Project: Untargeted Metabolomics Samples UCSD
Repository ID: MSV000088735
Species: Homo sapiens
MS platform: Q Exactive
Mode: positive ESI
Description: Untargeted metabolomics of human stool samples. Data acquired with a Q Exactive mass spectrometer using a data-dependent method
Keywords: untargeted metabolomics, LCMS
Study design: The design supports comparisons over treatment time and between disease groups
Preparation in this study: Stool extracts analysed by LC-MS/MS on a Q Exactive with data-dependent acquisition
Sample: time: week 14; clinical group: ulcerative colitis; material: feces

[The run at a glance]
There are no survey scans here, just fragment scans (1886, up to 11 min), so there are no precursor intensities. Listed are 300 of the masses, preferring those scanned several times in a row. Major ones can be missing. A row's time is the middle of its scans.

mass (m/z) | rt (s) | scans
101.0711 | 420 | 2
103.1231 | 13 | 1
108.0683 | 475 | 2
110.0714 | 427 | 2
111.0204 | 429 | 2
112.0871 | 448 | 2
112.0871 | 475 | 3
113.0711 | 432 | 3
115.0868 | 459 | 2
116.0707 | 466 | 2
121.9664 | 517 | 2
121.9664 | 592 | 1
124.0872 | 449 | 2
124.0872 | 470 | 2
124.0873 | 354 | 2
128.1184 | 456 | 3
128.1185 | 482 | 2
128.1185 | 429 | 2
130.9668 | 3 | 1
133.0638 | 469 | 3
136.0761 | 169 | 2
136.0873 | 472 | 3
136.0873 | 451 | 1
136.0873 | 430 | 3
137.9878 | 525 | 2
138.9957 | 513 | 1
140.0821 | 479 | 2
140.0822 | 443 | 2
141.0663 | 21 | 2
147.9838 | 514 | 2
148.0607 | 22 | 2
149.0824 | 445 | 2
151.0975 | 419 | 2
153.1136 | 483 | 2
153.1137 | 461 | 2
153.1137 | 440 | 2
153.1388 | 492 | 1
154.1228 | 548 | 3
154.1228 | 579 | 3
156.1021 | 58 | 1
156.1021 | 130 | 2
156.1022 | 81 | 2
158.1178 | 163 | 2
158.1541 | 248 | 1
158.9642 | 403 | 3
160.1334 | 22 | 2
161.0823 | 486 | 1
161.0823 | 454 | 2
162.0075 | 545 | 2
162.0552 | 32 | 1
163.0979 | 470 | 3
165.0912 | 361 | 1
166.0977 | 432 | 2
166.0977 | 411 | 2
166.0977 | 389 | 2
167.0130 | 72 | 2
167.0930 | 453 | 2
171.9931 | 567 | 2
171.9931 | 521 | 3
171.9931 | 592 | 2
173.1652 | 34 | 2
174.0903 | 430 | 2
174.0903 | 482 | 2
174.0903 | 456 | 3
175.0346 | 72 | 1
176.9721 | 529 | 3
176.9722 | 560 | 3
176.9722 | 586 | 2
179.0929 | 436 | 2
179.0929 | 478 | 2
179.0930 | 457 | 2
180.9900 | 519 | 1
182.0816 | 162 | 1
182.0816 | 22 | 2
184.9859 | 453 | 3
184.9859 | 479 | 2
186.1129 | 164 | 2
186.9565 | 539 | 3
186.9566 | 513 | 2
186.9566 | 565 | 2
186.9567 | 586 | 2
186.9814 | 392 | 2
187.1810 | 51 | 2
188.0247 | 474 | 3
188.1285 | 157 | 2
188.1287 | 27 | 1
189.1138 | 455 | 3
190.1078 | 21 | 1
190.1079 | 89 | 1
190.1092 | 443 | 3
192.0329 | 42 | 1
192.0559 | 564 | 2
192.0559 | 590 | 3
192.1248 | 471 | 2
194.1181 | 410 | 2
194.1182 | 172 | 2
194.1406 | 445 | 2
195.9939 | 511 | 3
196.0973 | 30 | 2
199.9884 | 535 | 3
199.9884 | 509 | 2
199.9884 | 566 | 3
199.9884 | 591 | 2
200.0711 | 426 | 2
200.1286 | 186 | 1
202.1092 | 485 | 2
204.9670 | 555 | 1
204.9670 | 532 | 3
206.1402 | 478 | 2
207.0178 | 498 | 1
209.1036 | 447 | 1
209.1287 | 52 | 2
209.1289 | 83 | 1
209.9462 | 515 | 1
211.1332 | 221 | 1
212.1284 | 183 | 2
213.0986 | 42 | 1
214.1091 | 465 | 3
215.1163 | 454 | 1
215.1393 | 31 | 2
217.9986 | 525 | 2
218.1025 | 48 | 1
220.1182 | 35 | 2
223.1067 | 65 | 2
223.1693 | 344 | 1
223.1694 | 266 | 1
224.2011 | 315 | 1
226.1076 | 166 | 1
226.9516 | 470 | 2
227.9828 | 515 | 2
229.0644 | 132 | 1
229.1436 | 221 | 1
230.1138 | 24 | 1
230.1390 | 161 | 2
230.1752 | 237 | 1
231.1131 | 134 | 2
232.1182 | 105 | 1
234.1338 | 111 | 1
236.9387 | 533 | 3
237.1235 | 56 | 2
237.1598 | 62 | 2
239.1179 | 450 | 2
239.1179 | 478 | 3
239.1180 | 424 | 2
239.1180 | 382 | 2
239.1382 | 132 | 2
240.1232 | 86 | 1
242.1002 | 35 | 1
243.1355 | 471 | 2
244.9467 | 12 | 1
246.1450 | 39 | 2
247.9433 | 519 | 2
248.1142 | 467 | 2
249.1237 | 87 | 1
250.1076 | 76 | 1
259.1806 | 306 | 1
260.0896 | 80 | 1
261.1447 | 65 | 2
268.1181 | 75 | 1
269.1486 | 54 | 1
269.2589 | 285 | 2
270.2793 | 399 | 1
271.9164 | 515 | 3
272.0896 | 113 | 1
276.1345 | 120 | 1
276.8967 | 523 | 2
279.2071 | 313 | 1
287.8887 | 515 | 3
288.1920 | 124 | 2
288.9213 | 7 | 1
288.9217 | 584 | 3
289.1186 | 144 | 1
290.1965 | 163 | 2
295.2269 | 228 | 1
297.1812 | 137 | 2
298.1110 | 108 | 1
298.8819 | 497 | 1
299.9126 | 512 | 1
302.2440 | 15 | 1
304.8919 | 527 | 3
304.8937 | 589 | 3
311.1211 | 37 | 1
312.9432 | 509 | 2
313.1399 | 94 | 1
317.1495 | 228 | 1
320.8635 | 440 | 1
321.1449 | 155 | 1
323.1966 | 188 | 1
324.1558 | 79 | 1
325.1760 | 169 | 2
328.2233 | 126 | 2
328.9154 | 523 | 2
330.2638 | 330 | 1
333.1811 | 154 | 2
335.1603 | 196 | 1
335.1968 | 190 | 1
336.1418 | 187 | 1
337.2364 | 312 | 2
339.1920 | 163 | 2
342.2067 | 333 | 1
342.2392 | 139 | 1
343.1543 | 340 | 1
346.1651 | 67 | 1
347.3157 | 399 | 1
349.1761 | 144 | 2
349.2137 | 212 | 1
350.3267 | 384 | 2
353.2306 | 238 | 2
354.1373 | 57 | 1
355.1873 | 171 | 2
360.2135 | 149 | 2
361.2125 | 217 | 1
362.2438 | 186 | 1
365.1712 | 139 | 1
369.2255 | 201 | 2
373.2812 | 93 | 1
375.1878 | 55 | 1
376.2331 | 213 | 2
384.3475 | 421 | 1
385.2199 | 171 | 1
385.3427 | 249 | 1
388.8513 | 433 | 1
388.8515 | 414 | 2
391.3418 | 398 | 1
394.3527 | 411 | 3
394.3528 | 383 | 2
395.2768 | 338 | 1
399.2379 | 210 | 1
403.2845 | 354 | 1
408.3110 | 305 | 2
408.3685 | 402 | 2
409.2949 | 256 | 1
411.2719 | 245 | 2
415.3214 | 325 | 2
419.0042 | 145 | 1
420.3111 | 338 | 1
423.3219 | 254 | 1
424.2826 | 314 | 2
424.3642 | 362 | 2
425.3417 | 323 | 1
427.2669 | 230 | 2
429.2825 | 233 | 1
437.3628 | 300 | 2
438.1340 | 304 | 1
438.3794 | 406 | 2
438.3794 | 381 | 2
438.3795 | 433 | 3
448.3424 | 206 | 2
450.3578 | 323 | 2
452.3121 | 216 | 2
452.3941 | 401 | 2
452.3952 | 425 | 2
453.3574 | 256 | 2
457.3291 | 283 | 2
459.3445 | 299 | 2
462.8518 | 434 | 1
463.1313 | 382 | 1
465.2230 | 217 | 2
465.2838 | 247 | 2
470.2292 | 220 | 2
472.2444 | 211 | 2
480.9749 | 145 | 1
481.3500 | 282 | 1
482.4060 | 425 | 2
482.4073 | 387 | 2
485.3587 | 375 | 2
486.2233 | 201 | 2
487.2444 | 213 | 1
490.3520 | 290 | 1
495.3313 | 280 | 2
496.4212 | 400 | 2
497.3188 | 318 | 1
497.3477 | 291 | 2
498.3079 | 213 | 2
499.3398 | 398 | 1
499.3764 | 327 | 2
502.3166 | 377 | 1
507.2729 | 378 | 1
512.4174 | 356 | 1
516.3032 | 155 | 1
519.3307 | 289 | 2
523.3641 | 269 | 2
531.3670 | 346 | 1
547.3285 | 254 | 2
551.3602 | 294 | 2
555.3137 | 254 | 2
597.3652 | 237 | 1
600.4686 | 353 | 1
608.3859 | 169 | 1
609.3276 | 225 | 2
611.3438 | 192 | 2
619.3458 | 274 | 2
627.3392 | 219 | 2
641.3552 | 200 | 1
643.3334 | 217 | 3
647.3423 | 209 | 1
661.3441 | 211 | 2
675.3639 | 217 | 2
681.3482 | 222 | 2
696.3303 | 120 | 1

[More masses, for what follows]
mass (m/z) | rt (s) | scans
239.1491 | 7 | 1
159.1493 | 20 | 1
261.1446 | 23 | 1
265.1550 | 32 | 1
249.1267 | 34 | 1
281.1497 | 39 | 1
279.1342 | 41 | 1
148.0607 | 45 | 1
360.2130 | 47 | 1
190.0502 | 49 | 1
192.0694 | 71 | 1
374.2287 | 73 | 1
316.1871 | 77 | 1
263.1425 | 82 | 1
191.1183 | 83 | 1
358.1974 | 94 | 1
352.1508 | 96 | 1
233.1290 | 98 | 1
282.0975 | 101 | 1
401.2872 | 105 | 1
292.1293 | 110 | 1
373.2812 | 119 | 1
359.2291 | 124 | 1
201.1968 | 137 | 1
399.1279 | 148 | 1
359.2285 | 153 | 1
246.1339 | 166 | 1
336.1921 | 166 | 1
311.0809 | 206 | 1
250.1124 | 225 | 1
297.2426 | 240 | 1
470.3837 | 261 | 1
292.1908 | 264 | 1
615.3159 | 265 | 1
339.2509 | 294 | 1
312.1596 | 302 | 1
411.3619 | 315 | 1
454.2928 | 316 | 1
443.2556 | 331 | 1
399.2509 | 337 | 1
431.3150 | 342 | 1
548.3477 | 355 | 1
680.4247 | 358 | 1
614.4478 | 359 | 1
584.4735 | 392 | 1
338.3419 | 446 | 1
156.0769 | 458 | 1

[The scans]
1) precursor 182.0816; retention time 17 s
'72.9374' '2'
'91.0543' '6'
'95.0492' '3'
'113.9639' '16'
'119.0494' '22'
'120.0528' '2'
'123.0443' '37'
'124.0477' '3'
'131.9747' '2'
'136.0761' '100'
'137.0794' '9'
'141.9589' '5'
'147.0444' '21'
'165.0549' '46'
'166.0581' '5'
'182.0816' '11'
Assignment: [M+H]+ of Tyrosine (C9H11NO3); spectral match. NC(Cc1ccc(O)cc1)C(=O)O.
Peaks:
m/z 91.0543 C7H7+ (C2H5NO3 lost)
m/z 95.0492 C6H7O+ (C3H5NO2 lost)
m/z 119.0494 C8H7O+ (CH5NO2 lost)
m/z 123.0443 C7H7O2+ (C2H5NO lost)
m/z 136.0761 C8H10NO+ (CH2O2 lost)
m/z 147.0444 C9H7O2+ (H2O + NH3 lost)
m/z 165.0549 C9H9O3+ (NH3 lost)
m/z 182.0816 precursor

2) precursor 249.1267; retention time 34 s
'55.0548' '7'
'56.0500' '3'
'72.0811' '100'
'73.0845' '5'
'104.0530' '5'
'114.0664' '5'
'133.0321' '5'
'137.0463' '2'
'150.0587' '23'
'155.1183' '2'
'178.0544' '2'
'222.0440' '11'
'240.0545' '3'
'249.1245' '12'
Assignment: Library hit: CSCCC(NC(=O)C(N)C(C)C)C(=O)O; C10H20N2O3S; [M+H]+.
Peaks:
m/z 55.0548 C4H7+
m/z 56.0500 C3H6N+
m/z 72.0811 C4H10N+ valine immonium
m/z 104.0530 C4H10NS+
m/z 133.0321 C5H9O2S+ (*C(CCSC)C(=O)O)
m/z 150.0587 C5H12NO2S+ (*NC(CCSC)C(=O)O)
m/z 155.1183 C8H15N2O+ (C2H6O2S lost)
m/z 249.1245 precursor

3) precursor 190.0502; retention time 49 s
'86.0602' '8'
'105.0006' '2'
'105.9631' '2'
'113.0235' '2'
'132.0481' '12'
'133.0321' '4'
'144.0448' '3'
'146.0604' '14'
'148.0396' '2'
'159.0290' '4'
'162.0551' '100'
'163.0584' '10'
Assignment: [M+H]+ of C10H7NO3; best candidate, uncertain: Kynurenic acid, O=C(O)c1cc(=O)c2ccccc2[nH]1.
Candidates for C10H7NO3 [M+H]+, with the chance of each:
Kynurenic acid, O=C(O)c1cc(=O)c2ccccc2[nH]1 0.57
8-hydroxy-2-quinolinecarboxylic acid, O=C(O)c1ccc2cccc(O)c2n1 0.05
other 0.38
Peaks:
m/z 146.0604 C9H8NO+ (CO2 lost)
m/z 162.0551 C9H8NO2+ (CO lost)

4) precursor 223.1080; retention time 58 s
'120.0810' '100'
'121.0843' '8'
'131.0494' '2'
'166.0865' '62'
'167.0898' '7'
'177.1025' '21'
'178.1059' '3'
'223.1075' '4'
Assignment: Level 2: Glycyl-L-phenylalanine | C11H14N2O3 | [M+H]+ | NCC(=O)NC(Cc1ccccc1)C(=O)O.
Peaks:
m/z 120.0810 C8H10N+ phenylalanine immonium
m/z 131.0494 C9H7O+ (C2H8N2O2 lost)
m/z 166.0865 C9H12NO2+ (*NC(Cc1ccccc1)C(=O)O)
m/z 177.1025 C10H13N2O+ (CH2O2 lost)
m/z 223.1075 precursor

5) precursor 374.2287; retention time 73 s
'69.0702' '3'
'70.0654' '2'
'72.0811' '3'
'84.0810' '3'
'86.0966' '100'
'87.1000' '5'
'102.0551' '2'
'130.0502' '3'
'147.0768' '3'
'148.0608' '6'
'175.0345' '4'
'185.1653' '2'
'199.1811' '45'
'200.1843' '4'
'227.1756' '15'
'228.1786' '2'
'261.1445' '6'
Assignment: [M+H]+ of C17H31N3O6; a weak lead is Ile-Ile-Glu, CCC(C)C(N)C(=O)NC(C(=O)NC(CCC(=O)O)C(=O)O)C(C)CC or something close to it.
Candidates for C17H31N3O6 [M+H]+, with the chance of each:
Ile-Ile-Glu, CCC(C)C(N)C(=O)NC(C(=O)NC(CCC(=O)O)C(=O)O)C(C)CC 0.16
Leu-Leu-Glu, CC(C)CC(N)C(=O)NC(CC(C)C)C(=O)NC(CCC(=O)O)C(=O)O 0.10
Ile-Leu-Glu, CCC(C)C(N)C(=O)NC(CC(C)C)C(=O)NC(CCC(=O)O)C(=O)O 0.07
Leu-Ile-Glu, CCC(C)C(NC(=O)C(N)CC(C)C)C(=O)NC(CCC(=O)O)C(=O)O 0.05
other 0.62
Peaks:
m/z 86.0966 C5H12N+
m/z 148.0608 C5H10NO4+
m/z 175.0345 C5H7N2O5+
m/z 199.1811 C11H23N2O+
m/z 227.1756 C12H23N2O2+
m/z 261.1445 C11H21N2O5+

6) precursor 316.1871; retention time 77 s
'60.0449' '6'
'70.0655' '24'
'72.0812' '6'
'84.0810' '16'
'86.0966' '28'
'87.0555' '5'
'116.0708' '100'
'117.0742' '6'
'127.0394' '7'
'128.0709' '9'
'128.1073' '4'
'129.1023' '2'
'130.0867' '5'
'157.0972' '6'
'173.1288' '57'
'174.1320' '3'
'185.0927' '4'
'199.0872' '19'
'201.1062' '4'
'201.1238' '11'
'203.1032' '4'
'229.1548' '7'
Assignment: [M+H]+ of C14H25N3O5; a weak lead is Ser-Leu-Pro, CC(C)CC(NC(=O)C(N)CO)C(=O)N1CCCC1C(=O)O or something close to it.
Candidates for C14H25N3O5 [M+H]+, with the chance of each:
Ser-Leu-Pro, CC(C)CC(NC(=O)C(N)CO)C(=O)N1CCCC1C(=O)O 0.08
Ser-Ile-Pro, CCC(C)C(NC(=O)C(N)CO)C(=O)N1CCCC1C(=O)O 0.04
other 0.88
Peaks:
m/z 60.0449 C2H6NO+
m/z 70.0655 C4H8N+
m/z 72.0812 C4H10N+
m/z 84.0810 C5H10N+
m/z 86.0966 C5H12N+
m/z 87.0555 C3H7N2O+
m/z 116.0708 C5H10NO2+
m/z 127.0394 C6H7O3+
m/z 128.0709 C6H10NO2+
m/z 130.0867 C6H12NO2+
m/z 157.0972 C7H13N2O2+
m/z 173.1288 C8H17N2O2+
m/z 185.0927 C8H13N2O3+
m/z 199.0872 C12H11N2O+
m/z 201.1238 C9H17N2O3+
m/z 203.1032 C8H15N2O4+
m/z 229.1548 C11H21N2O3+ (C3H5NO2 lost)

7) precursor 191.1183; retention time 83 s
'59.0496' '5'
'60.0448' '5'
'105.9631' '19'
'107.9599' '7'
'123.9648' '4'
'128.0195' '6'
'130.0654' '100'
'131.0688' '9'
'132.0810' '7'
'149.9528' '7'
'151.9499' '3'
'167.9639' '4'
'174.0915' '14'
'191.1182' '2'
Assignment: [M+H]+ of C11H14N2O, probably Tryptophanol, NC(CO)Cc1c[nH]c2ccccc12.
Candidates for C11H14N2O [M+H]+, with the chance of each:
Tryptophanol, NC(CO)Cc1c[nH]c2ccccc12 0.71
other 0.29
Peaks:
m/z 59.0496 C3H7O+
m/z 60.0448 C2H6NO+
m/z 130.0654 C9H8N+ indolylmethyl (quinolinium)
m/z 132.0810 C9H10N+ (*Cc1c[nH]c2ccccc12)
m/z 174.0915 C11H12NO+ (NH3 lost)
m/z 191.1182 precursor

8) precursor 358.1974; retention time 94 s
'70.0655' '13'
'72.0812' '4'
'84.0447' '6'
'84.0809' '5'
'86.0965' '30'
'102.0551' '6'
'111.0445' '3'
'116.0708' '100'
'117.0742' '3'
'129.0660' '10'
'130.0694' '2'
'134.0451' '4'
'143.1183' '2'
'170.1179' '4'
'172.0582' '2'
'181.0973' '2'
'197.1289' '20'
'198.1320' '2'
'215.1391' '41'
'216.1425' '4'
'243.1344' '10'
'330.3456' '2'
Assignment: [M+H]+ of C16H27N3O6; a weak lead is Glu-Ile-Pro, CCC(C)C(NC(=O)C(N)CCC(=O)O)C(=O)N1CCCC1C(=O)O or something close to it.
Candidates for C16H27N3O6 [M+H]+, with the chance of each:
Glu-Ile-Pro, CCC(C)C(NC(=O)C(N)CCC(=O)O)C(=O)N1CCCC1C(=O)O 0.24
Glu-Leu-Pro, CC(C)CC(NC(=O)C(N)CCC(=O)O)C(=O)N1CCCC1C(=O)O 0.11
other 0.65
Peaks:
m/z 70.0655 C4H8N+
m/z 72.0812 C4H10N+
m/z 84.0447 C4H6NO+
m/z 84.0809 C5H10N+
m/z 86.0965 C5H12N+
m/z 102.0551 C4H8NO2+
m/z 116.0708 C5H10NO2+
m/z 129.0660 C5H9N2O2+
m/z 134.0451 C4H8NO4+
m/z 170.1179 C9H16NO2+
m/z 197.1289 C10H17N2O2+
m/z 215.1391 C10H19N2O3+
m/z 243.1344 C11H19N2O4+

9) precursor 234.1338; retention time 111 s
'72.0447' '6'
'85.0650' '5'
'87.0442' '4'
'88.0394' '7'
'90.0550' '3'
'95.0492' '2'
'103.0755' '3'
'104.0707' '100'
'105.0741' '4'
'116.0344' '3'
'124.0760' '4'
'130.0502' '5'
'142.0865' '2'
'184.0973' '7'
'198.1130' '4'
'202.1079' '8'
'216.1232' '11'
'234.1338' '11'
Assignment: [M+H]+ of C10H19NO5; best candidate, uncertain: Methyl pantothenate, COC(=O)CCNC(=O)C(O)C(C)(C)CO.
Candidates for C10H19NO5 [M+H]+, with the chance of each:
Methyl pantothenate, COC(=O)CCNC(=O)C(O)C(C)(C)CO 0.65
other 0.35
Peaks:
m/z 72.0447 C3H6NO+
m/z 85.0650 C5H9O+
m/z 88.0394 C3H6NO2+
m/z 104.0707 C4H10NO2+
m/z 124.0760 C7H10NO+
m/z 130.0502 C5H8NO3+
m/z 184.0973 C9H14NO3+
m/z 198.1130 C10H16NO3+ (2 H2O lost)
m/z 202.1079 C9H16NO4+ (CH4O lost)
m/z 216.1232 C10H18NO4+ (H2O lost)
m/z 234.1338 precursor

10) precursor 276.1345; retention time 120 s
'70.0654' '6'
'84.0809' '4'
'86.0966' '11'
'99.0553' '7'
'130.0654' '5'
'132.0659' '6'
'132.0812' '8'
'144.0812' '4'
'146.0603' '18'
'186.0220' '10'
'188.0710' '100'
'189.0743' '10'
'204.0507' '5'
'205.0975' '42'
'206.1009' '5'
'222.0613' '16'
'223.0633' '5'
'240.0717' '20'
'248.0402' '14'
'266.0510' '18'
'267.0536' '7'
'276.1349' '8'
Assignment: Likely Alanyl-tryptophan, CC(N)C(=O)NC(Cc1c[nH]c2ccccc12)C(=O)O or a close isomer (C14H17N3O3, [M+H]+).
Peaks:
m/z 70.0654 C4H8N+
m/z 84.0809 C5H10N+
m/z 86.0966 C5H12N+
m/z 99.0553 C4H7N2O+
m/z 130.0654 C9H8N+
m/z 132.0659 C5H10NO3+
m/z 132.0812 C9H10N+
m/z 144.0812 C10H10N+
m/z 146.0603 C9H8NO+
m/z 188.0710 C11H10NO2+ (C3H8N2O lost)
m/z 205.0975 C11H13N2O2+ (C3H5NO lost)
m/z 276.1349 precursor

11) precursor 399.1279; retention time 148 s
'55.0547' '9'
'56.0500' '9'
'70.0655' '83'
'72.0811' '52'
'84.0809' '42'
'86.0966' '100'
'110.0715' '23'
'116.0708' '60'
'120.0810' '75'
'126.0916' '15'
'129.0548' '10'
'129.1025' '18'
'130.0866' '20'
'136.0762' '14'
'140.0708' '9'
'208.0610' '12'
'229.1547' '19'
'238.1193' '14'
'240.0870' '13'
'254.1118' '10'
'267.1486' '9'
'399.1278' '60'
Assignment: [M+Na]+ of C17H20N4O6; best candidate, uncertain: Riboflavin, Cc1cc2nc3c(=O)[nH]c(=O)nc-3n(CC(O)C(O)C(O)CO)c2cc1C. This ion alone may not settle the call.
Peaks:
m/z 55.0547 C4H7+
m/z 56.0500 C3H6N+
m/z 70.0655 C4H8N+
m/z 72.0811 C4H10N+
m/z 84.0809 C5H10N+
m/z 86.0966 C5H12N+
m/z 110.0715 C5H8N3+
m/z 116.0708 C5H10NO2+
m/z 120.0810 C8H10N+
m/z 126.0916 C7H12NO+
m/z 129.0548 C6H9O3+
m/z 129.1025 C6H13N2O+
m/z 130.0866 C6H12NO2+
m/z 136.0762 C8H10NO+
m/z 140.0708 C7H10NO2+
m/z 208.0610 C10H10NO4+
m/z 238.1193 C11H16N3O3+
m/z 240.0870 C11H14NO5+
m/z 399.1278 precursor

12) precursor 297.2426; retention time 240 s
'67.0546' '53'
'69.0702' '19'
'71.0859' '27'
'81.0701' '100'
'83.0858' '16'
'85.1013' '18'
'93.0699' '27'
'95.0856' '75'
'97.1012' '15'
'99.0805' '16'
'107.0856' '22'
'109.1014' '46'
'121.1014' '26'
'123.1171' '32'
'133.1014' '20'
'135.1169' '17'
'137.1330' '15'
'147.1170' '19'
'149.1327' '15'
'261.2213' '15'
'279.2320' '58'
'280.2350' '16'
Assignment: Tentatively the lipid FA 18:1;O2 (C18H34O4, [M+H-H2O]+).
Peaks:
m/z 67.0546 C5H7+
m/z 69.0702 C5H9+
m/z 71.0859 C5H11+
m/z 81.0701 C6H9+
m/z 83.0858 C6H11+
m/z 85.1013 C6H13+
m/z 93.0699 C7H9+
m/z 95.0856 C7H11+
m/z 97.1012 C7H13+
m/z 99.0805 C6H11O+
m/z 107.0856 C8H11+
m/z 109.1014 C8H13+
m/z 121.1014 C9H13+
m/z 123.1171 C9H15+
m/z 133.1014 C10H13+
m/z 135.1169 C10H15+
m/z 137.1330 C10H17+
m/z 147.1170 C11H15+
m/z 149.1327 C11H17+
m/z 261.2213 C18H29O+ (2 H2O lost)
m/z 279.2320 C18H31O2+ (H2O lost)

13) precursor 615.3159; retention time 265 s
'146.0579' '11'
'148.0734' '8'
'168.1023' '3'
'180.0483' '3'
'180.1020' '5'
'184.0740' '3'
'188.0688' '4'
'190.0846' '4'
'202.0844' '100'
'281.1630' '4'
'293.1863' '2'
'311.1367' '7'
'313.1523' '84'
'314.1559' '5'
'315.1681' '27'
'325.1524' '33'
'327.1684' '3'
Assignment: [M+Na]+ of C33H44N4O6, probably Urobilinogen, CCC1=C(C)C(Cc2[nH]c(Cc3[nH]c(CC4NC(=O)C(C)=C4CC)c(C)c3CCC(=O)O)c(CCC(=O)O)c2C)NC1=O.
Candidates for C33H44N4O6 [M+Na]+, with the chance of each:
Urobilinogen, CCC1=C(C)C(Cc2[nH]c(Cc3[nH]c(CC4NC(=O)C(C)=C4CC)c(C)c3CCC(=O)O)c(CCC(=O)O)c2C)NC1=O 0.72
CCC1=C(C)C(Cc2[nH]c(Cc3[nH]c(CC4NC(=O)C(CC)=C4C)c(C)c3CCC(=O)O)c(CCC(=O)O)c2C)NC1=O 0.08
other 0.20
Peaks:
m/z 146.0579 C7H9NNaO+
m/z 148.0734 C7H11NNaO+
m/z 180.1020 C10H14NO2+
m/z 202.0844 C10H13NNaO2+
m/z 311.1367 C16H20N2NaO3+
m/z 313.1523 C16H22N2NaO3+
m/z 315.1681 C16H24N2NaO3+
m/z 325.1524 C17H22N2NaO3+

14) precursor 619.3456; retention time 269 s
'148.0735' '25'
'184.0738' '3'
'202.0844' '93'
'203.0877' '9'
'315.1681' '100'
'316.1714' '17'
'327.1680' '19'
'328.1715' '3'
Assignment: [M+Na]+ of C33H48N4O6, probably Stercobilinogen, CCC1C(=O)NC(Cc2[nH]c(Cc3[nH]c(CC4NC(=O)C(C)C4CC)c(C)c3CCC(=O)O)c(CCC(=O)O)c2C)C1C.
Candidates for C33H48N4O6 [M+Na]+, with the chance of each:
Stercobilinogen, CCC1C(=O)NC(Cc2[nH]c(Cc3[nH]c(CC4NC(=O)C(C)C4CC)c(C)c3CCC(=O)O)c(CCC(=O)O)c2C)C1C 0.77
other 0.23
Peaks:
m/z 148.0735 C7H11NNaO+
m/z 202.0844 C10H13NNaO2+
m/z 315.1681 C16H24N2NaO3+
m/z 327.1680 C17H24N2NaO3+

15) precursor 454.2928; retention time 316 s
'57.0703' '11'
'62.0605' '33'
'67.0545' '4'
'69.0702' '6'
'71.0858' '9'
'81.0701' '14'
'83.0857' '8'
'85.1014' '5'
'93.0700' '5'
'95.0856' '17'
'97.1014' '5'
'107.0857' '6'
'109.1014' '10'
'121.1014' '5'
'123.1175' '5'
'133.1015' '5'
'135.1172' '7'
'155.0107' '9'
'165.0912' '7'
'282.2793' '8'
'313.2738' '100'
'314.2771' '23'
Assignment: LPE 16:0, C21H44NO7P, [M+H]+; lysophosphatidylethanolamine by its class-specific fragments.
Peaks:
m/z 57.0703 C4H9+
m/z 62.0605 C2H8NO+
m/z 67.0545 C5H7+
m/z 69.0702 C5H9+
m/z 71.0858 C5H11+
m/z 81.0701 C6H9+
m/z 83.0857 C6H11+
m/z 85.1014 C6H13+
m/z 93.0700 C7H9+
m/z 95.0856 C7H11+
m/z 97.1014 C7H13+
m/z 107.0857 C8H11+
m/z 109.1014 C8H13+
m/z 121.1014 C9H13+
m/z 123.1175 C9H15+
m/z 133.1015 C10H13+
m/z 135.1172 C10H15+
m/z 155.0107 C3H8O5P+
m/z 165.0912 C10H13O2+
m/z 282.2793 C18H36NO+
m/z 313.2738 C19H37O3+

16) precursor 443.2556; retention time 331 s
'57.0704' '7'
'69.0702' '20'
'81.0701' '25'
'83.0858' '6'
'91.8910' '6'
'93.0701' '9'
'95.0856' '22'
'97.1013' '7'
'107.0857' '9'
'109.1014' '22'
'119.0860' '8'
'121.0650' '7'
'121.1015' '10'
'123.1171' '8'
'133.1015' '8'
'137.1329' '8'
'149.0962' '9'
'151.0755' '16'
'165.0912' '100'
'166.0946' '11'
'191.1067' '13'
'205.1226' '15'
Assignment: Likely methyl (3alpha)-3-hydroxy-12-oxocholan-24-oate, COC(=O)CCC(C)C1CCC2C3CCC4CC(O)CCC4(C)C3CC(=O)C12C or a close isomer (C25H40O4, [M+K]+). Class: Steroids and steroid derivatives. This ion alone may not settle the call.
Peaks:
m/z 57.0704 C4H9+
m/z 69.0702 C5H9+
m/z 81.0701 C6H9+
m/z 83.0858 C6H11+
m/z 93.0701 C7H9+
m/z 95.0856 C7H11+
m/z 97.1013 C7H13+
m/z 107.0857 C8H11+
m/z 109.1014 C8H13+
m/z 119.0860 C9H11+
m/z 121.0650 C8H9O+
m/z 121.1015 C9H13+
m/z 123.1171 C9H15+
m/z 133.1015 C10H13+
m/z 137.1329 C10H17+
m/z 149.0962 C10H13O+
m/z 151.0755 C9H11O2+
m/z 165.0912 C10H13O2+
m/z 191.1067 C12H15O2+
m/z 205.1226 C13H17O2+

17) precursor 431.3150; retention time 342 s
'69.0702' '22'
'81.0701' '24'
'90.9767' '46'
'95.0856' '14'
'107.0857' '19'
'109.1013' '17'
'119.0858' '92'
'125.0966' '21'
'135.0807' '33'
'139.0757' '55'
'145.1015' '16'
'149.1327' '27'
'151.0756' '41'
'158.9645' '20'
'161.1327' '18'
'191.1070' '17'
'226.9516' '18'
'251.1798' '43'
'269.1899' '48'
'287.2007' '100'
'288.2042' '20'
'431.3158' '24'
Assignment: Likely Ruscogenin, CC1CCC2(OC1)OC1CC3C4CC=C5CC(O)CC(O)C5(C)C4CCC3(C)C1C2C or a close isomer (C27H42O4, [M+H]+).
Candidates for C27H42O4 [M+H]+, with the chance of each:
Ruscogenin, CC1CCC2(OC1)OC1CC3C4CC=C5CC(O)CC(O)C5(C)C4CCC3(C)C1C2C 0.17
Yuccagenin, CC1CCC2(OC1)OC1CC3C4CC=C5CC(O)C(O)CC5(C)C4CCC3(C)C1C2C 0.15
other 0.68
Peaks:
m/z 69.0702 C5H9+
m/z 81.0701 C6H9+
m/z 95.0856 C7H11+
m/z 107.0857 C8H11+
m/z 109.1013 C8H13+
m/z 119.0858 C9H11+
m/z 125.0966 C8H13O+
m/z 135.0807 C9H11O+
m/z 139.0757 C8H11O2+
m/z 145.1015 C11H13+
m/z 149.1327 C11H17+
m/z 151.0756 C9H11O2+
m/z 161.1327 C12H17+
m/z 191.1070 C12H15O2+
m/z 269.1899 C19H25O+
m/z 287.2007 C19H27O2+
m/z 431.3158 precursor

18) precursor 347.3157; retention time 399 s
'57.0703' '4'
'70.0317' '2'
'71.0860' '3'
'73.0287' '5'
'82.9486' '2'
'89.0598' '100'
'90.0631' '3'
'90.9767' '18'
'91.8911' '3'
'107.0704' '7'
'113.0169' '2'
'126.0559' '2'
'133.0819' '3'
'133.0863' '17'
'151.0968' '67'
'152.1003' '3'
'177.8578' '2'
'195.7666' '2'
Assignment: Likely 2-[2-(2-tetradecoxyethoxy)ethoxy]ethanol, CCCCCCCCCCCCCCOCCOCCOCCO or a close isomer (C20H42O4, [M+H]+).
Peaks:
m/z 73.0287 C3H5O2+
m/z 107.0704 C4H11O3+
m/z 151.0968 C6H15O4+

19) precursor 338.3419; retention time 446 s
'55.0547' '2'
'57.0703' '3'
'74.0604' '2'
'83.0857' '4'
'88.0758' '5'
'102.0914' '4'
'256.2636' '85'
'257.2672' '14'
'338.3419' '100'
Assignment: Likely N-cyclohexylhexadecanamide, CCCCCCCCCCCCCCCC(=O)NC1CCCCC1 or a close isomer (C22H43NO, [M+H]+).
Peaks:
m/z 83.0857 C6H11+
m/z 88.0758 C4H10NO+
m/z 102.0914 C5H12NO+
m/z 256.2636 C16H34NO+ (C6H10 lost)
m/z 338.3419 precursor

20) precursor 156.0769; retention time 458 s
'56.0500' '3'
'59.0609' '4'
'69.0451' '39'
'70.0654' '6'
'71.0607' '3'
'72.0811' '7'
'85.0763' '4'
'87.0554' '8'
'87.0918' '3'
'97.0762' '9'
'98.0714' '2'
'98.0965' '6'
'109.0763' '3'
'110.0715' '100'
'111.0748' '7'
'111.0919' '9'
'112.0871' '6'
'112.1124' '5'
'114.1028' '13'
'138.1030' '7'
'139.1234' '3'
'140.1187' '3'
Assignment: [M+H]+ of C6H9N3O2; best candidate, uncertain: histidine, NC(Cc1c[nH]cn1)C(=O)O.
Candidates for C6H9N3O2 [M+H]+, with the chance of each:
histidine, NC(Cc1c[nH]cn1)C(=O)O 0.63
other 0.37
Peaks:
m/z 69.0451 C3H5N2+ (C3H5NO2 lost)
m/z 70.0654 C4H8N+ (C2H2N2O2 lost)
m/z 72.0811 C4H10N+ (C2N2O2 lost)
m/z 85.0763 C4H9N2+ (C2HNO2 lost)
m/z 87.0554 C3H7N2O+ (C3H3NO lost)
m/z 97.0762 C5H9N2+ (CHNO2 lost)
m/z 110.0715 C5H8N3+ (CH2O2 lost)
m/z 112.0871 C5H10N3+ (CO2 lost)

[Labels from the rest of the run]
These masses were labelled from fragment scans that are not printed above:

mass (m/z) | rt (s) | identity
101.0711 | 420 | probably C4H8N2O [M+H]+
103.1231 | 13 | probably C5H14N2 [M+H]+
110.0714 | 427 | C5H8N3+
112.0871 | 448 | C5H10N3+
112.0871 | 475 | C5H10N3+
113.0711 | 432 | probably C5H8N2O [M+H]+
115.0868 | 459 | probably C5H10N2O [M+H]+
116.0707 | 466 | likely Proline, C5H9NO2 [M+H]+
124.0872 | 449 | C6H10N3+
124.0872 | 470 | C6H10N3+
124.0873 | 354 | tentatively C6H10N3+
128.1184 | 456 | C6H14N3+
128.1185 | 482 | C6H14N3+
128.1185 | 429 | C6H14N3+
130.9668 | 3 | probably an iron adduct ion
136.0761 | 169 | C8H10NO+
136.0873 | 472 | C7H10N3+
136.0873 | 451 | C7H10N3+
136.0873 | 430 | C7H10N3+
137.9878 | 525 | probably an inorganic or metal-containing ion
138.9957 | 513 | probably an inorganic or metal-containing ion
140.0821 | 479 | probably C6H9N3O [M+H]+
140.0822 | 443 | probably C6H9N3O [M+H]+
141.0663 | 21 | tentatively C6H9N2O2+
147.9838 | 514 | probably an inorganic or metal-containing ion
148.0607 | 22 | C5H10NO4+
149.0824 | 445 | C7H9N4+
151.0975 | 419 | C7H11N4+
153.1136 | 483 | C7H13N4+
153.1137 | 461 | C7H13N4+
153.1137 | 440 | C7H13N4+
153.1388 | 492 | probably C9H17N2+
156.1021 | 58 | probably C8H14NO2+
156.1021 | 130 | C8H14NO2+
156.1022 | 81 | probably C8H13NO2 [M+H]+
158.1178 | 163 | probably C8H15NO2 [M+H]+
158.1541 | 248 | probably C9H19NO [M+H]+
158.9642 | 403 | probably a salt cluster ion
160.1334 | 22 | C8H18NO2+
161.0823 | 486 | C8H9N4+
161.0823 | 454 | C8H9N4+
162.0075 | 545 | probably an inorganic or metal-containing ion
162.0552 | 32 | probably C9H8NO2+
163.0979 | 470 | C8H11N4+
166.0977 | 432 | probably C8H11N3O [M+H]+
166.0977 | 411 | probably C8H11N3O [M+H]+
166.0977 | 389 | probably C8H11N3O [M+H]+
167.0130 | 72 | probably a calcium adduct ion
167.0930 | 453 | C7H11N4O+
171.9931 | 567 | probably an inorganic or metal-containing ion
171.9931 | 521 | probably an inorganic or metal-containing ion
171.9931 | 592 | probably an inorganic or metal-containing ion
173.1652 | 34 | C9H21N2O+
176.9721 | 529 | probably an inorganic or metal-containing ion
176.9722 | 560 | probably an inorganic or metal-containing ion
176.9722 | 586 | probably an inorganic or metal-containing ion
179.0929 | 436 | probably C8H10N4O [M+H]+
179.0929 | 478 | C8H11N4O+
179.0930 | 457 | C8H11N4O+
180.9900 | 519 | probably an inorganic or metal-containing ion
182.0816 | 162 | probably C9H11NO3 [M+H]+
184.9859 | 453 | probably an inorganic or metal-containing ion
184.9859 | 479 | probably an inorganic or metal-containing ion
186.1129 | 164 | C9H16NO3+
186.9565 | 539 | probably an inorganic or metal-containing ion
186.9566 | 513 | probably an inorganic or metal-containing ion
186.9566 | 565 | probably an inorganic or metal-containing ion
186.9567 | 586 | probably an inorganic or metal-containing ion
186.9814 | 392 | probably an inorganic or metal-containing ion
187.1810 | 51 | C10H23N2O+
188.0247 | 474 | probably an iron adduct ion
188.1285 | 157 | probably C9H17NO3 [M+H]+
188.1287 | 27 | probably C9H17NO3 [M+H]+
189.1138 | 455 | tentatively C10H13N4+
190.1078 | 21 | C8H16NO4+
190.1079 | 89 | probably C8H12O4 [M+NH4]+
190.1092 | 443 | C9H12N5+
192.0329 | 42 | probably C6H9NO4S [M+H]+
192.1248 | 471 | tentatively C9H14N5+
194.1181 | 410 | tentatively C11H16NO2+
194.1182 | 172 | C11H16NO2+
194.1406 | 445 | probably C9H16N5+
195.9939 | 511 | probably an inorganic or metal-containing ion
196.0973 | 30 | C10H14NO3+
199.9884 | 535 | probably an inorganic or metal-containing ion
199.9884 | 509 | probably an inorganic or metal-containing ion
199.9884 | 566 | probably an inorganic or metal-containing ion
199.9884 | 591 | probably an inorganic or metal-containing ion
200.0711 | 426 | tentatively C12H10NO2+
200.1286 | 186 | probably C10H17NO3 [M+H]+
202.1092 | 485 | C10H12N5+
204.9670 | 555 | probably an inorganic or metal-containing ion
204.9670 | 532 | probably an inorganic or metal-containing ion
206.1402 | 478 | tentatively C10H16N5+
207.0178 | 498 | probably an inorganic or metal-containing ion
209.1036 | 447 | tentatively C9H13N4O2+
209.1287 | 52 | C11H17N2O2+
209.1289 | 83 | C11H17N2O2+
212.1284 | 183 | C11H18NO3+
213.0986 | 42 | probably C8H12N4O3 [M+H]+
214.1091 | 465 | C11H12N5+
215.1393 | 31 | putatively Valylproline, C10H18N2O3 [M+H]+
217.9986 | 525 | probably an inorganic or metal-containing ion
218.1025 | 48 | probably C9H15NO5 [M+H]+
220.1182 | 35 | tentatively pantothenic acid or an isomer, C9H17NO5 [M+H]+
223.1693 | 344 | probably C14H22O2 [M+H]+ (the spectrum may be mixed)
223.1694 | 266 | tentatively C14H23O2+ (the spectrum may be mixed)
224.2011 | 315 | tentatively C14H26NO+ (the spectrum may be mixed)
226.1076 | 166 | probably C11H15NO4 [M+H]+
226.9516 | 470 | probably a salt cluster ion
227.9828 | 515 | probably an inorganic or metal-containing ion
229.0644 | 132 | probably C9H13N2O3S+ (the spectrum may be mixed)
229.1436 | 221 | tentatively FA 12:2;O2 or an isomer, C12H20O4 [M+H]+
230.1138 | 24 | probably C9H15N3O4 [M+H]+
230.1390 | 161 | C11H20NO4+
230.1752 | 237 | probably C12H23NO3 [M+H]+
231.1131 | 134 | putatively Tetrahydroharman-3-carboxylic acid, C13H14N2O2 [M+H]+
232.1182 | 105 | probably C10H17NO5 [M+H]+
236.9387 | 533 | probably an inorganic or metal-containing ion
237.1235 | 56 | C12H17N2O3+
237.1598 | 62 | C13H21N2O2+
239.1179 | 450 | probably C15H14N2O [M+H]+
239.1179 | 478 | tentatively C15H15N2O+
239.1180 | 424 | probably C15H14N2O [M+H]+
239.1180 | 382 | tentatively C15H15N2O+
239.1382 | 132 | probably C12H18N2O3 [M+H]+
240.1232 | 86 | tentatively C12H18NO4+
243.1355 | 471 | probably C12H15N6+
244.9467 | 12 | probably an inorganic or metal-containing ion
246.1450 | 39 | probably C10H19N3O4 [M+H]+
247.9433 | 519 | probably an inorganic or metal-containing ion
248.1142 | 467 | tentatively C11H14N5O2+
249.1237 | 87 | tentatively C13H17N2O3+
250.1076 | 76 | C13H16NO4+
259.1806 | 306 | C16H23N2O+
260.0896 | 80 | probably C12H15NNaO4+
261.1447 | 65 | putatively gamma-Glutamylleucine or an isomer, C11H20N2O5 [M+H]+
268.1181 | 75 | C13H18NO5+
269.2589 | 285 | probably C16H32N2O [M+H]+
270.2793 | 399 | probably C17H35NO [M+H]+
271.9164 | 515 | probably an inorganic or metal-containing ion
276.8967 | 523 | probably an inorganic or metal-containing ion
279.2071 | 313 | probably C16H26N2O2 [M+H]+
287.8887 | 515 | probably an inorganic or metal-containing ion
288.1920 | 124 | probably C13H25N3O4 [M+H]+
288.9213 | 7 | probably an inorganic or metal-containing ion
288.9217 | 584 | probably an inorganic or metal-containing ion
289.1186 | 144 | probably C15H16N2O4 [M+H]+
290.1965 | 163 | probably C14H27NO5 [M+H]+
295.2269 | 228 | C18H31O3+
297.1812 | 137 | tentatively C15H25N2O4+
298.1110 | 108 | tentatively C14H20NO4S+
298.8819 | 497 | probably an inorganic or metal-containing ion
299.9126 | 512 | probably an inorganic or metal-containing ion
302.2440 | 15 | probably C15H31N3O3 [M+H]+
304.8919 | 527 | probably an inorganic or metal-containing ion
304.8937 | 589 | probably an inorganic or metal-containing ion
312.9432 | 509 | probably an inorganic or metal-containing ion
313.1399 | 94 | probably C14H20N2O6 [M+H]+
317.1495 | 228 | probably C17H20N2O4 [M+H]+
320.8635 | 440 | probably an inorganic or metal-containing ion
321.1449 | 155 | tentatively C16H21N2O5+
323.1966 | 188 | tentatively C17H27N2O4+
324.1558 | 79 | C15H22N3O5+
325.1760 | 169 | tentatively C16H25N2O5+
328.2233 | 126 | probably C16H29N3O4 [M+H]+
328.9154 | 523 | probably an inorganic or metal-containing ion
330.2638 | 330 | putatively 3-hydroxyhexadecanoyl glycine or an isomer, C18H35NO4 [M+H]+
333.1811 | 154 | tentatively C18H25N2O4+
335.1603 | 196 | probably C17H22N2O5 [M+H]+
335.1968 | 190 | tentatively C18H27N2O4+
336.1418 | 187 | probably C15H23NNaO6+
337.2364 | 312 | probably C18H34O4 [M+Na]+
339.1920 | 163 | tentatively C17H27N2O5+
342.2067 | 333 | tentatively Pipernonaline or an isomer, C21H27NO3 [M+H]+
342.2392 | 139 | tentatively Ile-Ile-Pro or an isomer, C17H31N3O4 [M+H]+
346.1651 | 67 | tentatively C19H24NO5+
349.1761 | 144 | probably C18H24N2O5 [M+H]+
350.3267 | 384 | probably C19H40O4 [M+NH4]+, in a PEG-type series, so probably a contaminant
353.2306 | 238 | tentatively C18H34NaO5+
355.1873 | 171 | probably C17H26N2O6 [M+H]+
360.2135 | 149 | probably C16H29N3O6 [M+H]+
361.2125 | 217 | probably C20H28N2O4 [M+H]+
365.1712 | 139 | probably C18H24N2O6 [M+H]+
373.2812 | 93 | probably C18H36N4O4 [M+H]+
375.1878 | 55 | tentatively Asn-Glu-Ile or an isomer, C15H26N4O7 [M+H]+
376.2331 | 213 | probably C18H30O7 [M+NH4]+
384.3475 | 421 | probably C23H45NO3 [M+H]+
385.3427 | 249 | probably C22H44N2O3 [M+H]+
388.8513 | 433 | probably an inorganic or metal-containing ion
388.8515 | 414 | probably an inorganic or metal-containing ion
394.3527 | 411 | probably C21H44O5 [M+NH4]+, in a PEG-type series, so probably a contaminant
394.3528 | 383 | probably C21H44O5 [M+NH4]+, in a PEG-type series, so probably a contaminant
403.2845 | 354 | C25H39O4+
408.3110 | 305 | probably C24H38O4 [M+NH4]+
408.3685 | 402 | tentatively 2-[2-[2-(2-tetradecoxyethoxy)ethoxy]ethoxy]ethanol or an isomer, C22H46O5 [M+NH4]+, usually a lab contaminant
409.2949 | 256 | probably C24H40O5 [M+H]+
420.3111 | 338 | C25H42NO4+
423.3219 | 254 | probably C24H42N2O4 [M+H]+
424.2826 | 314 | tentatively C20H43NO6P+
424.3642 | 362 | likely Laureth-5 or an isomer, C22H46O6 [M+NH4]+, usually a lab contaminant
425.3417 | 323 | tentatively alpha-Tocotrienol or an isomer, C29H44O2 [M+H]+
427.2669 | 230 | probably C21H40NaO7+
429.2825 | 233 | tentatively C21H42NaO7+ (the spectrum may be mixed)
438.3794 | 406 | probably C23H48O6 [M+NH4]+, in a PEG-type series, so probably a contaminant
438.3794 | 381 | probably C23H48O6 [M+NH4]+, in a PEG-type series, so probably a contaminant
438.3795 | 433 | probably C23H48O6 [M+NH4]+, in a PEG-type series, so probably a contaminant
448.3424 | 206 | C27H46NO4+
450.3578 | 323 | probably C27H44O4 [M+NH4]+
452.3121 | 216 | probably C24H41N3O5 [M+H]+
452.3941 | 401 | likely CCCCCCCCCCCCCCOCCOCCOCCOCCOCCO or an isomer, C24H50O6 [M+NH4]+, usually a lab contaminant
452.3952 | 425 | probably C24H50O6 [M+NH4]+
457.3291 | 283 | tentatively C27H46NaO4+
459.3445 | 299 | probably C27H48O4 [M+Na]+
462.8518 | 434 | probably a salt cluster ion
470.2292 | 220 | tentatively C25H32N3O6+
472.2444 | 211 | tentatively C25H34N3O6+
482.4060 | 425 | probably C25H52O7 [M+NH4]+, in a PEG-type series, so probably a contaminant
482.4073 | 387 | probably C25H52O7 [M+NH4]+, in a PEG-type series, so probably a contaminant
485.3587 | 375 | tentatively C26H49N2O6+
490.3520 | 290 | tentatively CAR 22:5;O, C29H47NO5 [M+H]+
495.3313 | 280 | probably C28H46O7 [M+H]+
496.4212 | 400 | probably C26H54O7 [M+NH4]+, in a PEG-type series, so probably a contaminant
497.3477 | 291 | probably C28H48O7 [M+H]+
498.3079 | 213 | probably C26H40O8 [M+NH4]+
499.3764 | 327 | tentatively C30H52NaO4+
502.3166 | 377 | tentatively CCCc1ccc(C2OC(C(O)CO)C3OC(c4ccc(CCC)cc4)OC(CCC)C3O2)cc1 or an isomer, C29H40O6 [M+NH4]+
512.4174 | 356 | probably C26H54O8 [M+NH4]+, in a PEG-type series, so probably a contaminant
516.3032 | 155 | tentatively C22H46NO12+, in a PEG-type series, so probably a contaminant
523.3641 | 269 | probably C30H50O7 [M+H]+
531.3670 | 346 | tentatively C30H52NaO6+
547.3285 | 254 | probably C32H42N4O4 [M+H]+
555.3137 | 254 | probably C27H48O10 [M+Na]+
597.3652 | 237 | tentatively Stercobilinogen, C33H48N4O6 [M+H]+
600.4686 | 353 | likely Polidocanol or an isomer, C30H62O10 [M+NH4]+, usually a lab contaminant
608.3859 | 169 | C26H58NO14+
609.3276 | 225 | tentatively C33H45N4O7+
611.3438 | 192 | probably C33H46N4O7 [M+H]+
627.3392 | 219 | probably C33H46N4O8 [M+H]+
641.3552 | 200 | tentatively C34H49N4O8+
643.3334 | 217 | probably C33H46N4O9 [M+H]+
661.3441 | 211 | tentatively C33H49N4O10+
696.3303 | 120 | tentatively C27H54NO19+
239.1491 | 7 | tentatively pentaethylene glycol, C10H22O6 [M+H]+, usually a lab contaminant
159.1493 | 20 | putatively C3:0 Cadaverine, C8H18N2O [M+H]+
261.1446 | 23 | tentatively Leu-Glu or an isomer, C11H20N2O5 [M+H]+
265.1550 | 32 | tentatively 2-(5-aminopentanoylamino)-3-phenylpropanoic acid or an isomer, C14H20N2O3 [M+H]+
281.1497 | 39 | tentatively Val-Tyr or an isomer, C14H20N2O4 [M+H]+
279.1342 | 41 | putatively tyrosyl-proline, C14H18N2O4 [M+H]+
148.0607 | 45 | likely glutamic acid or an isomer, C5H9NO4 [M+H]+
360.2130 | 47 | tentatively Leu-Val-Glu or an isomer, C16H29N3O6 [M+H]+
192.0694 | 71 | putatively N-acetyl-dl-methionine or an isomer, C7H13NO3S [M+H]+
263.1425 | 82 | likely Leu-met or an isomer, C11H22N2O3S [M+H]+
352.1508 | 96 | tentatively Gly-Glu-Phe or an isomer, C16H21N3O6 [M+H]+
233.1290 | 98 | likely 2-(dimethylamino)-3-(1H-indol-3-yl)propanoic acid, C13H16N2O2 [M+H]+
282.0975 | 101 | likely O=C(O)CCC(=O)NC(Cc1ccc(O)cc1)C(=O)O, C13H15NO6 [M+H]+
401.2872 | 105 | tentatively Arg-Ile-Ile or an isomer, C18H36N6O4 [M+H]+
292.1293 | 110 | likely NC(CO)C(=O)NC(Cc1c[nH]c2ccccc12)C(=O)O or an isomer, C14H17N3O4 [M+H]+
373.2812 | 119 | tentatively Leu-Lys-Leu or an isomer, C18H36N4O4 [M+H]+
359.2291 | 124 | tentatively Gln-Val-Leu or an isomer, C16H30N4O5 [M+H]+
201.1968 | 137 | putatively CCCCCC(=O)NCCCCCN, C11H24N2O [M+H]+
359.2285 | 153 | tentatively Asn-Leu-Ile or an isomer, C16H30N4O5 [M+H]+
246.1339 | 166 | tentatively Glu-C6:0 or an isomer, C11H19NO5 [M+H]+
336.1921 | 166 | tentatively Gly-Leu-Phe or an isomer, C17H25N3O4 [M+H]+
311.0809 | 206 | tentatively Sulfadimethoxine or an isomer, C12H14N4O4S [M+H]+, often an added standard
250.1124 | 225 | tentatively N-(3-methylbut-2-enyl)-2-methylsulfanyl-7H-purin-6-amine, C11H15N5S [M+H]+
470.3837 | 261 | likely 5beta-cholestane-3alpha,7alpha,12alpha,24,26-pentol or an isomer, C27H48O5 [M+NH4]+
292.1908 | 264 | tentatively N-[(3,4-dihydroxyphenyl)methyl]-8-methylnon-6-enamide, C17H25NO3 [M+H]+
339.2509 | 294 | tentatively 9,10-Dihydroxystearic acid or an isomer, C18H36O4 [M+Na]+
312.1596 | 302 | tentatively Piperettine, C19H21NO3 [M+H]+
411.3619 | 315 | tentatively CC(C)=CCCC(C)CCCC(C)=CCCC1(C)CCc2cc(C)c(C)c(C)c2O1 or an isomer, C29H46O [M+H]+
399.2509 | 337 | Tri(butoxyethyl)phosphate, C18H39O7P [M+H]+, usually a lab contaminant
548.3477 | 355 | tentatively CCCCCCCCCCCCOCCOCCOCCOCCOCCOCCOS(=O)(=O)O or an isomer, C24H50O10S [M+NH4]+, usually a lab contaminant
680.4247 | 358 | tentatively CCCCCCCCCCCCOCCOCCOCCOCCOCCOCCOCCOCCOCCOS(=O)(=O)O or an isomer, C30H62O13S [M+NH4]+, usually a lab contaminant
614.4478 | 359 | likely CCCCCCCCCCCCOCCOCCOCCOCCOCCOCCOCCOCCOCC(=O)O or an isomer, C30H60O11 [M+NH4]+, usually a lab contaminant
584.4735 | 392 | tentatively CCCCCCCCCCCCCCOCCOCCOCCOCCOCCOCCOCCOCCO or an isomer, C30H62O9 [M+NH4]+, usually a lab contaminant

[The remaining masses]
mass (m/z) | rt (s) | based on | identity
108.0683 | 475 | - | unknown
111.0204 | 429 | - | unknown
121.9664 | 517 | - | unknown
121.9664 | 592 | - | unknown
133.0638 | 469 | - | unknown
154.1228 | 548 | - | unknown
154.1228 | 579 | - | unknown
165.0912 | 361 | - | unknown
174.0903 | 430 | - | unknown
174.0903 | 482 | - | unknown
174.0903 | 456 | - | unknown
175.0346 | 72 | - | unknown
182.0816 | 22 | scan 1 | putatively Tyrosine, C9H11NO3 [M+H]+
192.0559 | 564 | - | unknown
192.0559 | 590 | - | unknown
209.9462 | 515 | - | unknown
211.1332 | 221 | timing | probably [M+H-H2O]+ of the molecule that gives 229.1436 (tentatively FA 12:2;O2 or an isomer)
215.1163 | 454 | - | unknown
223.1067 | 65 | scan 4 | putatively Glycyl-L-phenylalanine, C11H14N2O3 [M+H]+
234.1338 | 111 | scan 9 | tentatively Methyl pantothenate, C10H19NO5 [M+H]+
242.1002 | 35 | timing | probably [M+Na]+ of the molecule that gives 220.1182 (tentatively pantothenic acid or an isomer)
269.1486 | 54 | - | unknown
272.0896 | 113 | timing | probably [M+K]+ of the molecule that gives 234.1338 (tentatively Methyl pantothenate)
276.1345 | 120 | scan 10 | likely Alanyl-tryptophan or an isomer, C14H17N3O3 [M+H]+
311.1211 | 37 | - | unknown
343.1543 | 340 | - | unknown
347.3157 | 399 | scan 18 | likely 2-[2-(2-tetradecoxyethoxy)ethoxy]ethanol or an isomer, C20H42O4 [M+H]+, usually a lab contaminant
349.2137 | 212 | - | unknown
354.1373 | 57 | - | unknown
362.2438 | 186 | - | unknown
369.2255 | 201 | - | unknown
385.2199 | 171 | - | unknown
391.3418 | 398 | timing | probably [M+H]+ of the molecule that gives 408.3685 (C22H46O5), usually a lab contaminant
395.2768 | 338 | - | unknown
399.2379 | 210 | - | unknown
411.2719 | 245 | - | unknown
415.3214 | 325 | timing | probably [M+H-H2O]+ of the molecule that gives 450.3578 (C27H44O4)
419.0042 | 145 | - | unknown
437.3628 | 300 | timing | probably [M+H]+ of the molecule that gives 459.3445 (C27H48O4)
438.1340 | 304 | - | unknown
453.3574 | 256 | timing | probably [M+H]+ of the molecule that gives 470.3837 (C27H48O5)
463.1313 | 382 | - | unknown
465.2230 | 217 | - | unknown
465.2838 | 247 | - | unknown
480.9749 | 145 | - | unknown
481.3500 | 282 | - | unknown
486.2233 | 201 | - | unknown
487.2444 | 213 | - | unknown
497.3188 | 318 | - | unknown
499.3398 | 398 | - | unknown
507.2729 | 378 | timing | probably [M+Na]+ of the molecule that gives 502.3166 (C29H40O6)
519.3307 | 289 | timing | probably [M+Na]+ of the molecule that gives 497.3477 (C28H48O7)
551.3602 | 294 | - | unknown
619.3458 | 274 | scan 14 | likely Stercobilinogen, C33H48N4O6 [M+Na]+
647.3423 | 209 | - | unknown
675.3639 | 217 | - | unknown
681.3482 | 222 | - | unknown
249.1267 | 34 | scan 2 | putatively CSCCC(NC(=O)C(N)C(C)C)C(=O)O, C10H20N2O3S [M+H]+
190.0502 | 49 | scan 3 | tentatively Kynurenic acid, C10H7NO3 [M+H]+
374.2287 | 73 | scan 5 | tentatively Ile-Ile-Glu or an isomer, C17H31N3O6 [M+H]+
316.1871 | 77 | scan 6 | tentatively Ser-Leu-Pro or an isomer, C14H25N3O5 [M+H]+
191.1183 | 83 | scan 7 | likely Tryptophanol, C11H14N2O [M+H]+
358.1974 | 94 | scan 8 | tentatively Glu-Ile-Pro or an isomer, C16H27N3O6 [M+H]+
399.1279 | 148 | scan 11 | tentatively Riboflavin, C17H20N4O6 [M+Na]+
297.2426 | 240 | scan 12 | tentatively FA 18:1;O2, C18H34O4 [M+H-H2O]+
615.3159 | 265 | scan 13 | likely Urobilinogen, C33H44N4O6 [M+Na]+
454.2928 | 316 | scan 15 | LPE 16:0, C21H44NO7P [M+H]+
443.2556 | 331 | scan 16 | likely methyl (3alpha)-3-hydroxy-12-oxocholan-24-oate or an isomer, C25H40O4 [M+K]+
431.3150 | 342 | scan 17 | likely Ruscogenin or an isomer, C27H42O4 [M+H]+
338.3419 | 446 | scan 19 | likely N-cyclohexylhexadecanamide or an isomer, C22H43NO [M+H]+, usually a lab contaminant
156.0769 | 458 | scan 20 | tentatively histidine, C6H9N3O2 [M+H]+

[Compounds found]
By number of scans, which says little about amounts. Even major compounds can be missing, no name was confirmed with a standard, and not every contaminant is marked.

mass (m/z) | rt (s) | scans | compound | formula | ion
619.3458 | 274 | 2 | likely Stercobilinogen | C33H48N4O6 | [M+Na]+
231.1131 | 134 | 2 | putatively Tetrahydroharman-3-carboxylic acid | C13H14N2O2 | [M+H]+
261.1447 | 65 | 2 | putatively gamma-Glutamylleucine or an isomer | C11H20N2O5 | [M+H]+
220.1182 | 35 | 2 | tentatively pantothenic acid or an isomer | C9H17NO5 | [M+H]+
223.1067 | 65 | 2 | putatively Glycyl-L-phenylalanine | C11H14N2O3 | [M+H]+
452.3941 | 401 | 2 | likely CCCCCCCCCCCCCCOCCOCCOCCOCCOCCO or an isomer, usually a lab contaminant | C24H50O6 | [M+NH4]+
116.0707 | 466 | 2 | likely Proline | C5H9NO2 | [M+H]+
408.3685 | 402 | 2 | tentatively 2-[2-[2-(2-tetradecoxyethoxy)ethoxy]ethoxy]ethanol or an isomer, usually a lab contaminant | C22H46O5 | [M+NH4]+
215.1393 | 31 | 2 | putatively Valylproline | C10H18N2O3 | [M+H]+
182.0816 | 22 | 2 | putatively Tyrosine | C9H11NO3 | [M+H]+
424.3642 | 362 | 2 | likely Laureth-5 or an isomer, usually a lab contaminant | C22H46O6 | [M+NH4]+
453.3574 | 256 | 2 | likely 5beta-cholestane-3alpha,7alpha,12alpha,24,26-pentol or an isomer | C27H48O5 | probably [M+H]+
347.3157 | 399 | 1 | likely 2-[2-(2-tetradecoxyethoxy)ethoxy]ethanol or an isomer, usually a lab contaminant | C20H42O4 | [M+H]+
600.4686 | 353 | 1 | likely Polidocanol or an isomer, usually a lab contaminant | C30H62O10 | [M+NH4]+
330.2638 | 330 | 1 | putatively 3-hydroxyhexadecanoyl glycine or an isomer | C18H35NO4 | [M+H]+
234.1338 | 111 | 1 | tentatively Methyl pantothenate | C10H19NO5 | [M+H]+
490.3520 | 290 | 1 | tentatively CAR 22:5;O | C29H47NO5 | [M+H]+
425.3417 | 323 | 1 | tentatively alpha-Tocotrienol or an isomer | C29H44O2 | [M+H]+
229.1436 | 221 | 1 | tentatively FA 12:2;O2 or an isomer | C12H20O4 | [M+H]+
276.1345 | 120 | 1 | likely Alanyl-tryptophan or an isomer | C14H17N3O3 | [M+H]+
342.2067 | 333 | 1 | tentatively Pipernonaline or an isomer | C21H27NO3 | [M+H]+
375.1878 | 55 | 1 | tentatively Asn-Glu-Ile or an isomer | C15H26N4O7 | [M+H]+
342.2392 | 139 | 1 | tentatively Ile-Ile-Pro or an isomer | C17H31N3O4 | [M+H]+
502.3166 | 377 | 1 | tentatively CCCc1ccc(C2OC(C(O)CO)C3OC(c4ccc(CCC)cc4)OC(CCC)C3O2)cc1 or an isomer | C29H40O6 | [M+NH4]+
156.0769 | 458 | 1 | tentatively histidine | C6H9N3O2 | [M+H]+
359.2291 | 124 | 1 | tentatively Gln-Val-Leu or an isomer | C16H30N4O5 | [M+H]+
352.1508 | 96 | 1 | tentatively Gly-Glu-Phe or an isomer | C16H21N3O6 | [M+H]+
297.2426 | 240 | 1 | tentatively FA 18:1;O2 | C18H34O4 | [M+H-H2O]+
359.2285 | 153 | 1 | tentatively Asn-Leu-Ile or an isomer | C16H30N4O5 | [M+H]+
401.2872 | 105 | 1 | tentatively Arg-Ile-Ile or an isomer | C18H36N6O4 | [M+H]+
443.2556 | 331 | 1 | likely methyl (3alpha)-3-hydroxy-12-oxocholan-24-oate or an isomer | C25H40O4 | [M+K]+
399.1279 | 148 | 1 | tentatively Riboflavin | C17H20N4O6 | [M+Na]+
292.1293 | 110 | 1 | likely NC(CO)C(=O)NC(Cc1c[nH]c2ccccc12)C(=O)O or an isomer | C14H17N3O4 | [M+H]+
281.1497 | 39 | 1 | tentatively Val-Tyr or an isomer | C14H20N2O4 | [M+H]+
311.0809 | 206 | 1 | tentatively Sulfadimethoxine or an isomer, often an added standard | C12H14N4O4S | [M+H]+
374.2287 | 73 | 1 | tentatively Ile-Ile-Glu or an isomer | C17H31N3O6 | [M+H]+
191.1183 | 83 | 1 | likely Tryptophanol | C11H14N2O | [M+H]+
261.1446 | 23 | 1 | tentatively Leu-Glu or an isomer | C11H20N2O5 | [M+H]+
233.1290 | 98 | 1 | likely 2-(dimethylamino)-3-(1H-indol-3-yl)propanoic acid | C13H16N2O2 | [M+H]+
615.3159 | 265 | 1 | likely Urobilinogen | C33H44N4O6 | [M+Na]+
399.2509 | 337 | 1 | Tri(butoxyethyl)phosphate, usually a lab contaminant | C18H39O7P | [M+H]+
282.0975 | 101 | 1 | likely O=C(O)CCC(=O)NC(Cc1ccc(O)cc1)C(=O)O | C13H15NO6 | [M+H]+
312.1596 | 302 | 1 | tentatively Piperettine | C19H21NO3 | [M+H]+
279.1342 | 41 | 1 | putatively tyrosyl-proline | C14H18N2O4 | [M+H]+
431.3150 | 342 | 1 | likely Ruscogenin or an isomer | C27H42O4 | [M+H]+
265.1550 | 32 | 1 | tentatively 2-(5-aminopentanoylamino)-3-phenylpropanoic acid or an isomer | C14H20N2O3 | [M+H]+
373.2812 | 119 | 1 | tentatively Leu-Lys-Leu or an isomer | C18H36N4O4 | [M+H]+
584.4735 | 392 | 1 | tentatively CCCCCCCCCCCCCCOCCOCCOCCOCCOCCOCCOCCOCCO or an isomer, usually a lab contaminant | C30H62O9 | [M+NH4]+
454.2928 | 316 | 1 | LPE 16:0 | C21H44NO7P | [M+H]+
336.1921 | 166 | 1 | tentatively Gly-Leu-Phe or an isomer | C17H25N3O4 | [M+H]+
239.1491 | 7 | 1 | tentatively pentaethylene glycol, usually a lab contaminant | C10H22O6 | [M+H]+
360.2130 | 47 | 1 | tentatively Leu-Val-Glu or an isomer | C16H29N3O6 | [M+H]+
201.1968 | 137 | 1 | putatively CCCCCC(=O)NCCCCCN | C11H24N2O | [M+H]+
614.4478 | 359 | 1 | likely CCCCCCCCCCCCOCCOCCOCCOCCOCCOCCOCCOCCOCC(=O)O or an isomer, usually a lab contaminant | C30H60O11 | [M+NH4]+
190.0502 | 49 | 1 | tentatively Kynurenic acid | C10H7NO3 | [M+H]+
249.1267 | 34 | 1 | putatively CSCCC(NC(=O)C(N)C(C)C)C(=O)O | C10H20N2O3S | [M+H]+
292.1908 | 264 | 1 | tentatively N-[(3,4-dihydroxyphenyl)methyl]-8-methylnon-6-enamide | C17H25NO3 | [M+H]+
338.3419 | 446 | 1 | likely N-cyclohexylhexadecanamide or an isomer, usually a lab contaminant | C22H43NO | [M+H]+
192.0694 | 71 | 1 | putatively N-acetyl-dl-methionine or an isomer | C7H13NO3S | [M+H]+
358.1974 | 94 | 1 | tentatively Glu-Ile-Pro or an isomer | C16H27N3O6 | [M+H]+
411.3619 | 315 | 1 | tentatively CC(C)=CCCC(C)CCCC(C)=CCCC1(C)CCc2cc(C)c(C)c(C)c2O1 or an isomer | C29H46O | [M+H]+
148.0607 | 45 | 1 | likely glutamic acid or an isomer | C5H9NO4 | [M+H]+
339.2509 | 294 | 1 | tentatively 9,10-Dihydroxystearic acid or an isomer | C18H36O4 | [M+Na]+
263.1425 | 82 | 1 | likely Leu-met or an isomer | C11H22N2O3S | [M+H]+
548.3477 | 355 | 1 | tentatively CCCCCCCCCCCCOCCOCCOCCOCCOCCOCCOS(=O)(=O)O or an isomer, usually a lab contaminant | C24H50O10S | [M+NH4]+
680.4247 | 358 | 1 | tentatively CCCCCCCCCCCCOCCOCCOCCOCCOCCOCCOCCOCCOCCOS(=O)(=O)O or an isomer, usually a lab contaminant | C30H62O13S | [M+NH4]+
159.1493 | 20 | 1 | putatively C3:0 Cadaverine | C8H18N2O | [M+H]+
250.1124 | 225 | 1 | tentatively N-(3-methylbut-2-enyl)-2-methylsulfanyl-7H-purin-6-amine | C11H15N5S | [M+H]+
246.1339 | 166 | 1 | tentatively Glu-C6:0 or an isomer | C11H19NO5 | [M+H]+
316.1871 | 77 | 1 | tentatively Ser-Leu-Pro or an isomer | C14H25N3O5 | [M+H]+